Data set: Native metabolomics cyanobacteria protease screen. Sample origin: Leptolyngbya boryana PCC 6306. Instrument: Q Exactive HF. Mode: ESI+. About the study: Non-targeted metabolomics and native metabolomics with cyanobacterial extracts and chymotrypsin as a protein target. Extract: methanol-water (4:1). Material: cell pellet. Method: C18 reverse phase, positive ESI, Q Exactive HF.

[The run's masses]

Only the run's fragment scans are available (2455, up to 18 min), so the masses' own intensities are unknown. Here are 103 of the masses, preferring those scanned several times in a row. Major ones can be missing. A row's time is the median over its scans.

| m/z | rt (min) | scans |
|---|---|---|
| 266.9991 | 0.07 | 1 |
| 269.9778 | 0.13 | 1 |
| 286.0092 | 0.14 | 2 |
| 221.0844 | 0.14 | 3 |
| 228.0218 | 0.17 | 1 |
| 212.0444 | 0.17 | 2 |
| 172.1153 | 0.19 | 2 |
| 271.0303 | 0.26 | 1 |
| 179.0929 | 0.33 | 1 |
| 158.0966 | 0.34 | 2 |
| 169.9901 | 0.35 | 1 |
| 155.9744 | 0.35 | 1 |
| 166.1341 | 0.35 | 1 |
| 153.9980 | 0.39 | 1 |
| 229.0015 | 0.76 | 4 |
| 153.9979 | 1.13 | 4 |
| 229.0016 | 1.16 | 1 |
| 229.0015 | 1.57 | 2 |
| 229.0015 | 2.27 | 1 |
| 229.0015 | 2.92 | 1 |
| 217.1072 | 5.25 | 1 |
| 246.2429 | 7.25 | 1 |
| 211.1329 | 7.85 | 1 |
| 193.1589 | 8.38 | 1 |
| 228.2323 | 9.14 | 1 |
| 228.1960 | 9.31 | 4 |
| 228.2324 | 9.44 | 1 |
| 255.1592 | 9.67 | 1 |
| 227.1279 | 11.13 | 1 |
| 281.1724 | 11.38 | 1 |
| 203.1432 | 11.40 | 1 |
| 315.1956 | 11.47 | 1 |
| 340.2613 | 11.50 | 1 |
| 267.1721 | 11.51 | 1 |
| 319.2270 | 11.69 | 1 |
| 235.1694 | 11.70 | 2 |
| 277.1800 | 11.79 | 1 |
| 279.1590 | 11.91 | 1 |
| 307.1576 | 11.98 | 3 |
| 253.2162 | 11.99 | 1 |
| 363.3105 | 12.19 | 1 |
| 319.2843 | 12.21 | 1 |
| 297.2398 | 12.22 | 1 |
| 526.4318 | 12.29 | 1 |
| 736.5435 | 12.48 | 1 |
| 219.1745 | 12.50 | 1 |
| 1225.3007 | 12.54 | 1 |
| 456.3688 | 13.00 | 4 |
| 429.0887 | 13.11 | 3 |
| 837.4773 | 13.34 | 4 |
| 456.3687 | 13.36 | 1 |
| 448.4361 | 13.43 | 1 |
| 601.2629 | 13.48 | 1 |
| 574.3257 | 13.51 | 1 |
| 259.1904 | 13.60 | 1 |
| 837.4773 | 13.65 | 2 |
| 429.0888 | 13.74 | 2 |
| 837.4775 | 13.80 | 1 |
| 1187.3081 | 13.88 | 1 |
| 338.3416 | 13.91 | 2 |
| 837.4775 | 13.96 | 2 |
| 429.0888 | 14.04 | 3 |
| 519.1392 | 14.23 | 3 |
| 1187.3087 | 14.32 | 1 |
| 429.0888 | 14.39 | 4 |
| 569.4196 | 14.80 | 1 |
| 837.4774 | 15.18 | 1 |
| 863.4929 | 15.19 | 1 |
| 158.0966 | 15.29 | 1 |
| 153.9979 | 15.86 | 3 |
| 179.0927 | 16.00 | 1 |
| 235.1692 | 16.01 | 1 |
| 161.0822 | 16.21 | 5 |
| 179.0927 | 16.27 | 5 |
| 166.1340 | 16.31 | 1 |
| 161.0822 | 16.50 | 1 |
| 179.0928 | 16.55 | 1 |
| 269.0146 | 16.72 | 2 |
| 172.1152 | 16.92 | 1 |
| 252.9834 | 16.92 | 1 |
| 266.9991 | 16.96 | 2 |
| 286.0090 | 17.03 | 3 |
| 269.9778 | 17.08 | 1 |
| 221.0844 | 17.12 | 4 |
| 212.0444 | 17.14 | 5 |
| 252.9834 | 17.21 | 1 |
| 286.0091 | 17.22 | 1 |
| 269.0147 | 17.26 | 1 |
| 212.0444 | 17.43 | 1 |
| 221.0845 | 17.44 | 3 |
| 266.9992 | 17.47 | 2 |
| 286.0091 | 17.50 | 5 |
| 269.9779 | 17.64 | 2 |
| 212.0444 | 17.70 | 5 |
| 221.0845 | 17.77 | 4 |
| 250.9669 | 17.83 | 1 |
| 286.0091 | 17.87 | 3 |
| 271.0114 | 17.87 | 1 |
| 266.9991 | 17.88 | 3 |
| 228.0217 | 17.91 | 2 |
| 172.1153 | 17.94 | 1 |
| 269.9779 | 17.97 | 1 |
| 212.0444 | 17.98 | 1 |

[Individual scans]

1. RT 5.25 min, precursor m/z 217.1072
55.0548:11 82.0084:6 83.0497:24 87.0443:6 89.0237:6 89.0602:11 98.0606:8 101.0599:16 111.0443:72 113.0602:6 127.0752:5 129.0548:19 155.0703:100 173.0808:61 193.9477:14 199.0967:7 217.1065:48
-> Fragments: 173.0808 C8H13O4+, 155.0703 C8H11O3+, 129.0548 C6H9O3+, 111.0443 C6H7O2+, 101.0599 C5H9O2+, 83.0497 C5H7O+. Tentatively Lactone G (AA-DEG), O=C1CCCCC(=O)OCCOCCO1 (C10H16O5, [M+H]+). Estimated probability 0.61.
Candidates for C10H16O5 [M+H]+, with the chance of each: Lactone G (AA-DEG), O=C1CCCCC(=O)OCCOCCO1 (0.61); not listed (0.39)

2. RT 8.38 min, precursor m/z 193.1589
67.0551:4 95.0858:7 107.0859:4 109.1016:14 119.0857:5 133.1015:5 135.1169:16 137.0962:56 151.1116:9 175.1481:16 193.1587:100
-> Assigned product ions: 137.0962 C9H13O+, 135.1169 C10H15+. Level 3: related to the [M+H]+ ion of Cashmeran, CC1C(C)(C)C2=C(C(=O)CCC2)C1(C)C, with -CH2 (-14.0157 Da). Formula C13H20O, [M+H]+. Suggests one CH2 fewer (demethylated form or lower homolog). The link is tentative.

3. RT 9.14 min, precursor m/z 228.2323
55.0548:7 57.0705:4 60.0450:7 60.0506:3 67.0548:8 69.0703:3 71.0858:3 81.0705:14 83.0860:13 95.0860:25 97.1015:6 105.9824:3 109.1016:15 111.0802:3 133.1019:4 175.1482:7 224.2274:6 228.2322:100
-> Fragment formulas: 109.1016 C8H13+, 95.0860 C7H11+. C14H30NO+; most likely C14H29NO as [M+H]+. No structure assigned. Estimated probability 0.82.

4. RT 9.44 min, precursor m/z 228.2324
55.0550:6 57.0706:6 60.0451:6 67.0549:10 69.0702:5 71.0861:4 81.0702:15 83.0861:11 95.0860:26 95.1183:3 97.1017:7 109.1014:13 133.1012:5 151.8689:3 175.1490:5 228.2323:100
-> Fragments: 109.1014 C8H13+, 95.0860 C7H11+, 83.0861 C6H11+, 81.0702 C6H9+. C14H30NO+; most likely C14H29NO as [M+H]+. No structure assigned. Estimated probability 0.83.

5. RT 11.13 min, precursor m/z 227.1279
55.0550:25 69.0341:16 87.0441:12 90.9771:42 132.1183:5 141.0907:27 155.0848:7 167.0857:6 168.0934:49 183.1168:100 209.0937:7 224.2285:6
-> Peaks explained: 141.0907 C8H13O2+, 55.0550 C4H7+. C12H19O4+; most likely C12H18O4 as [M+H]+. No structure assigned. Much of the strong signal is not assigned to this ion.

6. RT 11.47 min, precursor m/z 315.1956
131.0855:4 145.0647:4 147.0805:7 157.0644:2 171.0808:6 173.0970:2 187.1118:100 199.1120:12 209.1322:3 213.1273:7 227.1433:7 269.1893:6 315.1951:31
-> Peaks explained: 199.1120 C14H15O+, 187.1118 C13H15O+. C20H26O3, seen as [M+H]+. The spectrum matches 1,4a-dimethyl-9-oxo-7-propan-2-yl-3,4,10,10a-tetrahydro-2H-phenanthrene-1-carboxylic acid, CC(C)c1ccc2c(c1)C(=O)CC1C(C)(C(=O)O)CCCC21C (MSI level 2).

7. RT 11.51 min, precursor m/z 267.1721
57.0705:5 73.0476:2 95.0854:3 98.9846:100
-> C12H27O4P, seen as [M+H]+; assigned to Tributyl phosphate, CCCCOP(=O)(OCCCC)OCCCC. Estimated probability 0.91. Class: Organic phosphoric acids and derivatives.
Candidates for C12H27O4P [M+H]+, with the chance of each: Tributyl phosphate, CCCCOP(=O)(OCCCC)OCCCC (0.91); not listed (0.09)

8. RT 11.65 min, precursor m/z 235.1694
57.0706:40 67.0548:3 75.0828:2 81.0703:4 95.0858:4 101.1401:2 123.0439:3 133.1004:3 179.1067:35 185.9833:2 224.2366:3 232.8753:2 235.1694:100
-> Peaks explained: 179.1067 C11H15O2+, 123.0439 C7H7O2+, 95.0858 C7H11+, 81.0703 C6H9+, 67.0548 C5H7+, 57.0706 C4H9+. [M+H]+ of C15H22O2; a weak lead is 3,5-Ditert-butyl-4-hydroxybenzaldehyde, CC(C)(C)c1cc(C=O)cc(C(C)(C)C)c1O or something close to it. Estimated probability 0.57.
Candidates for C15H22O2 [M+H]+, with the chance of each: 3,5-Ditert-butyl-4-hydroxybenzaldehyde, CC(C)(C)c1cc(C=O)cc(C(C)(C)C)c1O (0.43); 3,5-Di-tert-butylsalicylaldehyde, CC(C)(C)c1cc(C=O)c(O)c(C(C)(C)C)c1 (0.06); not listed (0.51)

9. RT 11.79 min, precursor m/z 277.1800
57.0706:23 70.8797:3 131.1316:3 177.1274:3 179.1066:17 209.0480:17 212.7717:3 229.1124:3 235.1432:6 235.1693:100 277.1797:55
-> Assigned ions: 235.1693 C15H23O2+, 179.1066 C11H15O2+, 57.0706 C4H9+. [M+H]+ of C17H24O3; a weak lead is (2,6-ditert-butyl-4-formylphenyl) acetate, CC(=O)Oc1c(C(C)(C)C)cc(C=O)cc1C(C)(C)C or something close to it. Estimated probability 0.50.
Candidates for C17H24O3 [M+H]+, with the chance of each: (2,6-ditert-butyl-4-formylphenyl) acetate, CC(=O)Oc1c(C(C)(C)C)cc(C=O)cc1C(C)(C)C (0.21); (2,4-ditert-butyl-6-formylphenyl) acetate, CC(=O)Oc1c(C=O)cc(C(C)(C)C)cc1C(C)(C)C (0.05); (3,6-ditert-butyl-2-formylphenyl) acetate, CC(=O)Oc1c(C(C)(C)C)ccc(C(C)(C)C)c1C=O (0.03); CC(=O)OC=C1C=C(C(C)(C)C)C(=O)C(C(C)(C)C)=C1 (0.03); not listed (0.68)

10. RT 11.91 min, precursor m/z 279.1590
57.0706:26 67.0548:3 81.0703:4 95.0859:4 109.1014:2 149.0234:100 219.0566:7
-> Assigned product ions: 149.0234 C8H5O3+, 95.0859 C7H11+, 57.0706 C4H9+. [M+H]+ of C16H22O4; probably Dibutyl phthalate, CCCCOC(=O)c1ccccc1C(=O)OCCCC or a near isomer. Estimated probability 0.81.

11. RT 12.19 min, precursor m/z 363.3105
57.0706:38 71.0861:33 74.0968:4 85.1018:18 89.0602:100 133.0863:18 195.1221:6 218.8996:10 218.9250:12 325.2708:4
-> Assigned product ions: 71.0861 C5H11+, 57.0706 C4H9+. [M+H]+ of C20H42O5. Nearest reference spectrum 3,6,9,12-Tetraoxatetracosan-1-ol, CCCCCCCCCCCCOCCOCCOCCOCCO; the fit is partial, so an isomer is as likely. Branching and double-bond position are not determined by this spectrum.

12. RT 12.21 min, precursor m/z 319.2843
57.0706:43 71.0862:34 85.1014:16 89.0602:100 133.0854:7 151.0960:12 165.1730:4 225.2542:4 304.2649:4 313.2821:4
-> Fragments: 85.1014 C6H13+, 71.0862 C5H11+, 57.0706 C4H9+. [M+H]+ of Triethylene Glycol Monododecyl Ether (C18H38O4); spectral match. CCCCCCCCCCCCOCCOCCOCCO The spectrum does not place double bonds or branches.

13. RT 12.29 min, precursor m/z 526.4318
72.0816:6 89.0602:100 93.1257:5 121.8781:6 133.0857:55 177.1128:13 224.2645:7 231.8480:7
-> C27H60NO8+; most likely C27H56O8 as [M+NH4]+. No structure assigned. Estimated probability 0.94.
Candidates for C27H56O8 [M+NH4]+, with the chance of each: CCCCCCCCCCCCCOCCOCCOCCOCCOCCOCCOCCO (0.19); CCCCCCCCCCCC(C)OCCOCCOCCOCCOCCOCCOCCO (in silico) (0.10); not listed (0.71)

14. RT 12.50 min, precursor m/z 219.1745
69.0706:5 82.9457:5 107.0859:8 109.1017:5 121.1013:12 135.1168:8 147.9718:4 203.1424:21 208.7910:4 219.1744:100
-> Assigned ions: 135.1168 C10H15+, 121.1013 C9H13+, 109.1017 C8H13+, 107.0859 C8H11+. C15H23O+; most likely C15H22O as [M+H]+. No structure assigned. Estimated probability 0.79.
Candidates, with the chance of each: Geranyl tiglate, CC=C(C)C(=O)OCC=C(C)CCC=C(C)C as [M+H-H2O]+ (0.05); 2,6-di-tert-butyl-4-methoxyphenol, COc1cc(C(C)(C)C)c(O)c(C(C)(C)C)c1 as [M+H-H2O]+ (0.05); beta-Sinensal, C=CC(=C)CCC=C(C)CCC=C(C)C=O as [M+H]+ (0.04); not listed (0.86)

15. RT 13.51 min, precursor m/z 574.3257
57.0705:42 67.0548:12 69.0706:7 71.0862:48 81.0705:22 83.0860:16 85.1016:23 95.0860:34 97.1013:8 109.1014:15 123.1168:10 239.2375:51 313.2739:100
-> Tentatively the lipid SQMG 16:0 (C25H48O11S, [M+NH4]+). Estimated probability 0.68.

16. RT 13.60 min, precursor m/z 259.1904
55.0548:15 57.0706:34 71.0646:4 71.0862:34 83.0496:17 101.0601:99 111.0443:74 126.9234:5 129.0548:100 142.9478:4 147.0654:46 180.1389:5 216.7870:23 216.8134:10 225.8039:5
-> Fragments: 147.0654 C6H11O4+, 129.0548 C6H9O3+, 111.0443 C6H7O2+, 101.0601 C5H9O2+. [M+H]+ of C14H26O4; probably Mono(2-ethylhexyl) adipate, CCCCC(CC)COC(=O)CCCCC(=O)O or a near isomer. Estimated probability 0.82.
Candidates for C14H26O4 [M+H]+, with the chance of each: Mono(2-ethylhexyl) adipate, CCCCC(CC)COC(=O)CCCCC(=O)O (0.40); Diisobutyl adipate, CC(C)COC(=O)CCCCC(=O)OCC(C)C (0.04); not listed (0.56)

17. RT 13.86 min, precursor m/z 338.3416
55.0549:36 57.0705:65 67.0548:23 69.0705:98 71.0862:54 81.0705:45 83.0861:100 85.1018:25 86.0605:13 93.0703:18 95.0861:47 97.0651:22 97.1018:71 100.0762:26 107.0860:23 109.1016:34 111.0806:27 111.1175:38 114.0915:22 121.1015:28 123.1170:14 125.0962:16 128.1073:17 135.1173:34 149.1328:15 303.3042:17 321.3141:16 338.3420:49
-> Assigned ions: 97.1018 C7H13+, 95.0861 C7H11+, 83.0861 C6H11+, 71.0862 C5H11+, 69.0705 C5H9+, 57.0705 C4H9+. C22H43NO, seen as [M+H]+: FA 22:1 amide.

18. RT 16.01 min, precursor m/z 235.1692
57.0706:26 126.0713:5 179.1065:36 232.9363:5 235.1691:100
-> Fragments: 179.1065 C11H15O2+, 57.0706 C4H9+. C15H23O2+; most likely C15H22O2 as [M+H]+. No structure assigned. Estimated probability 0.89.
Candidates for C15H22O2 [M+H]+, with the chance of each: 3,5-Ditert-butyl-4-hydroxybenzaldehyde, CC(C)(C)c1cc(C=O)cc(C(C)(C)C)c1O (0.38); 3,5-Di-tert-butylsalicylaldehyde, CC(C)(C)c1cc(C=O)c(O)c(C(C)(C)C)c1 (0.09); 1-(4-butoxyphenyl)pentan-1-one, CCCCOc1ccc(C(=O)CCCC)cc1 (0.08); not listed (0.45)

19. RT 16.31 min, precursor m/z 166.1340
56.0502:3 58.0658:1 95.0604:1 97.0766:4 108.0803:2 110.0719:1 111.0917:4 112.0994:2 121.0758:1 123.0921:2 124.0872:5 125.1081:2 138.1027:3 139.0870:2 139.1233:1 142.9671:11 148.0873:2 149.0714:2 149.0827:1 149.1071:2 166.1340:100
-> Assigned product ions: 149.1071 C9H13N2+, 138.1027 C7H12N3+, 124.0872 C6H10N3+, 111.0917 C6H11N2+, 97.0766 C5H9N2+, 56.0502 C3H6N+. C9H16N3+; most likely C9H15N3 as [M+H]+. No structure assigned. Estimated probability 0.90.
Candidates for C9H15N3 [M+H]+, with the chance of each: tetrydamine, CNc1c2c(nn1C)CCCC2 (0.48); not listed (0.52)

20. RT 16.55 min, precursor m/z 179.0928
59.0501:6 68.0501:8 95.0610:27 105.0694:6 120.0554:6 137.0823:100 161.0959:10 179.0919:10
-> Assigned product ions: 137.0823 C6H9N4+, 120.0554 C6H6N3+, 95.0610 C5H7N2+, 68.0501 C4H6N+, 59.0501 C3H7O+. C8H11N4O+; most likely C8H10N4O as [M+H]+. No structure assigned. Estimated probability 0.91.

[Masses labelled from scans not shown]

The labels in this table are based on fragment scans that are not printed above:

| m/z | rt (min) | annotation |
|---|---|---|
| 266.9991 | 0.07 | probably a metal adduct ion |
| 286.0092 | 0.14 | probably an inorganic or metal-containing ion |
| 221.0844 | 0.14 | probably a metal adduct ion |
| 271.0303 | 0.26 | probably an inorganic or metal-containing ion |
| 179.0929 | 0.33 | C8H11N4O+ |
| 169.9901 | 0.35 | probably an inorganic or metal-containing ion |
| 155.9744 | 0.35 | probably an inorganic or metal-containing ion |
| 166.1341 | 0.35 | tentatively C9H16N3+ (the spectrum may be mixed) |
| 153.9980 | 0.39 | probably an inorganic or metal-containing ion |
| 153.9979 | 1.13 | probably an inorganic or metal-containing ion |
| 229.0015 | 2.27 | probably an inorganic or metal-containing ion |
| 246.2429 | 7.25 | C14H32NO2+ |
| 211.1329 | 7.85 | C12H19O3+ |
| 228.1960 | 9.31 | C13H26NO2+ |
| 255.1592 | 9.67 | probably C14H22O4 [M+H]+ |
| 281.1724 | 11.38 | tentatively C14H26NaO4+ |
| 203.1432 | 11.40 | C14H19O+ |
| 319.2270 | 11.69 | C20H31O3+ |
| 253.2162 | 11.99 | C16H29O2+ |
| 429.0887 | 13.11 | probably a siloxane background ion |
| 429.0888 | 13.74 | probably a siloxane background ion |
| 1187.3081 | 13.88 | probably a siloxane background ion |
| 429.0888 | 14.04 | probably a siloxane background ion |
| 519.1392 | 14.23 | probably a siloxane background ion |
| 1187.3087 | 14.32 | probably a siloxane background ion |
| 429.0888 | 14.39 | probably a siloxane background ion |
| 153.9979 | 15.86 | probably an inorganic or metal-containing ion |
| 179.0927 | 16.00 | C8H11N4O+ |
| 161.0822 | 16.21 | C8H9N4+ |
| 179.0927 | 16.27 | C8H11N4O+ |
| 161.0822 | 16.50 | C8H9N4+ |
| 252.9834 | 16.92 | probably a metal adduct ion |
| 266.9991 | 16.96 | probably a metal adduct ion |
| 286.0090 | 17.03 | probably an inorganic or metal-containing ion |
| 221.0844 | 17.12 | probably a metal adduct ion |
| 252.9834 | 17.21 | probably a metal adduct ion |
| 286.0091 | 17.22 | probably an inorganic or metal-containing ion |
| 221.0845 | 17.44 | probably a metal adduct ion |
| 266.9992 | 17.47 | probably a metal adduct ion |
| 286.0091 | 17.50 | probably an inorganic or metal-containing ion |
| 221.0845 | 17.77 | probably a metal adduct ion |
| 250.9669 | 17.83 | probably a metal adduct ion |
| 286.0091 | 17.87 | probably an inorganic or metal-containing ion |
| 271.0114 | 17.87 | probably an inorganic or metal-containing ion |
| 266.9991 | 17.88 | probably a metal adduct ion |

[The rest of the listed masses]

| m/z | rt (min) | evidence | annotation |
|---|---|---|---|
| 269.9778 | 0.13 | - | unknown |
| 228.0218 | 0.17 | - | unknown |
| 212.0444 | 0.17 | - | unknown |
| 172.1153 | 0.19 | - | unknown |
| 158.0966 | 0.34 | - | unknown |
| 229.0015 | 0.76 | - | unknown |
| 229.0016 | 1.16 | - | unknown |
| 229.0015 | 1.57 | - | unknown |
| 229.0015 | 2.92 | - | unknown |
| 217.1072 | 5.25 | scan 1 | tentatively Lactone G (AA-DEG), C10H16O5 [M+H]+, usually a lab contaminant |
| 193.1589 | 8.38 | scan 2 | probably C13H20O [M+H]+ |
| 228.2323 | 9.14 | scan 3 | probably C14H29NO [M+H]+ |
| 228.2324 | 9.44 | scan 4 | probably C14H29NO [M+H]+ |
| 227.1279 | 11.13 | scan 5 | probably C12H18O4 [M+H]+ (the spectrum may be mixed) |
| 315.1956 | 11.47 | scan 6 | putatively 1,4a-dimethyl-9-oxo-7-propan-2-yl-3,4,10,10a-tetrahydro-2H-phenanthrene-1-carboxylic acid, C20H26O3 [M+H]+ |
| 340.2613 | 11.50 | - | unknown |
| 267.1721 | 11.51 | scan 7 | Tributyl phosphate, C12H27O4P [M+H]+, usually a lab contaminant |
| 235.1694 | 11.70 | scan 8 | tentatively 3,5-Ditert-butyl-4-hydroxybenzaldehyde or an isomer, C15H22O2 [M+H]+, usually a lab contaminant |
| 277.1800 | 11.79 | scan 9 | tentatively (2,6-ditert-butyl-4-formylphenyl) acetate or an isomer, C17H24O3 [M+H]+, usually a lab contaminant |
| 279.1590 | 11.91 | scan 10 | likely Dibutyl phthalate or an isomer, C16H22O4 [M+H]+, usually a lab contaminant |
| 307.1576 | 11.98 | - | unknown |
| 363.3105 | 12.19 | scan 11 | tentatively 3,6,9,12-Tetraoxatetracosan-1-ol or an isomer, C20H42O5 [M+H]+, usually a lab contaminant |
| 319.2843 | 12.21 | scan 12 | putatively Triethylene Glycol Monododecyl Ether or an isomer, C18H38O4 [M+H]+, usually a lab contaminant |
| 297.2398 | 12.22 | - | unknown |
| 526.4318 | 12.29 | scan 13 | probably C27H56O8 [M+NH4]+ |
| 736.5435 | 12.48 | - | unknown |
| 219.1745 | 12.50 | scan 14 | probably C15H22O [M+H]+ |
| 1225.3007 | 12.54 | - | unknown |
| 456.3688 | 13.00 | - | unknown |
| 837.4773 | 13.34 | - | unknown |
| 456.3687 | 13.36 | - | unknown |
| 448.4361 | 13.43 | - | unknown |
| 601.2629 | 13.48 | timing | probably [M+2Na-H]+ of the molecule that gives 574.3257 (tentatively SQMG 16:0) |
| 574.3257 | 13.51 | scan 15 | tentatively SQMG 16:0, C25H48O11S [M+NH4]+ |
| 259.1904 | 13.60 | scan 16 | likely Mono(2-ethylhexyl) adipate or an isomer, C14H26O4 [M+H]+, usually a lab contaminant |
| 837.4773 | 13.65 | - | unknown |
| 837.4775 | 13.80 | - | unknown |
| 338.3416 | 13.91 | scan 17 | putatively FA 22:1 amide, C22H43NO [M+H]+, usually a lab contaminant |
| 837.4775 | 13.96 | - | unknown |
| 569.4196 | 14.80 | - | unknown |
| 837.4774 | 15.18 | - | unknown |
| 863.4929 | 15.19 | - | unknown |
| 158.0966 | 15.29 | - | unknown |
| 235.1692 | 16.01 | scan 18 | probably C15H22O2 [M+H]+ |
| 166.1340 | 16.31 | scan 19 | probably C9H15N3 [M+H]+ |
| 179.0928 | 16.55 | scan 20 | probably C8H10N4O [M+H]+ |
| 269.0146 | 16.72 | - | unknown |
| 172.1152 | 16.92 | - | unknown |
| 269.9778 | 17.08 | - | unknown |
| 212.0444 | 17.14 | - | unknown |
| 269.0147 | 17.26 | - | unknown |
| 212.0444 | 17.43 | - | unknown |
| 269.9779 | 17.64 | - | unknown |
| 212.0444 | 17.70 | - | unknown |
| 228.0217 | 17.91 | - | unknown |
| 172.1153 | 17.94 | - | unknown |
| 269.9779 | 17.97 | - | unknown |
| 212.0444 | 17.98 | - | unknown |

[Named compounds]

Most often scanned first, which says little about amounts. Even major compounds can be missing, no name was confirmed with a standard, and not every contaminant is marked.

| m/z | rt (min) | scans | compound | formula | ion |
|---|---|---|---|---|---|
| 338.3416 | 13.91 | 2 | putatively FA 22:1 amide, usually a lab contaminant | C22H43NO | [M+H]+ |
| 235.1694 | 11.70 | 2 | tentatively 3,5-Ditert-butyl-4-hydroxybenzaldehyde or an isomer, usually a lab contaminant | C15H22O2 | [M+H]+ |
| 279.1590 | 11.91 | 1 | likely Dibutyl phthalate or an isomer, usually a lab contaminant | C16H22O4 | [M+H]+ |
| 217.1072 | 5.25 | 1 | tentatively Lactone G (AA-DEG), usually a lab contaminant | C10H16O5 | [M+H]+ |
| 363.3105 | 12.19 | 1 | tentatively 3,6,9,12-Tetraoxatetracosan-1-ol or an isomer, usually a lab contaminant | C20H42O5 | [M+H]+ |
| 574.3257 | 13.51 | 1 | tentatively SQMG 16:0 | C25H48O11S | [M+NH4]+ |
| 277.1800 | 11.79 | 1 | tentatively (2,6-ditert-butyl-4-formylphenyl) acetate or an isomer, usually a lab contaminant | C17H24O3 | [M+H]+ |
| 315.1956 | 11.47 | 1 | putatively 1,4a-dimethyl-9-oxo-7-propan-2-yl-3,4,10,10a-tetrahydro-2H-phenanthrene-1-carboxylic acid | C20H26O3 | [M+H]+ |
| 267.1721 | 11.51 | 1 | Tributyl phosphate, usually a lab contaminant | C12H27O4P | [M+H]+ |
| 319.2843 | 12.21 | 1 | putatively Triethylene Glycol Monododecyl Ether or an isomer, usually a lab contaminant | C18H38O4 | [M+H]+ |
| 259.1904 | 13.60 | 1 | likely Mono(2-ethylhexyl) adipate or an isomer, usually a lab contaminant | C14H26O4 | [M+H]+ |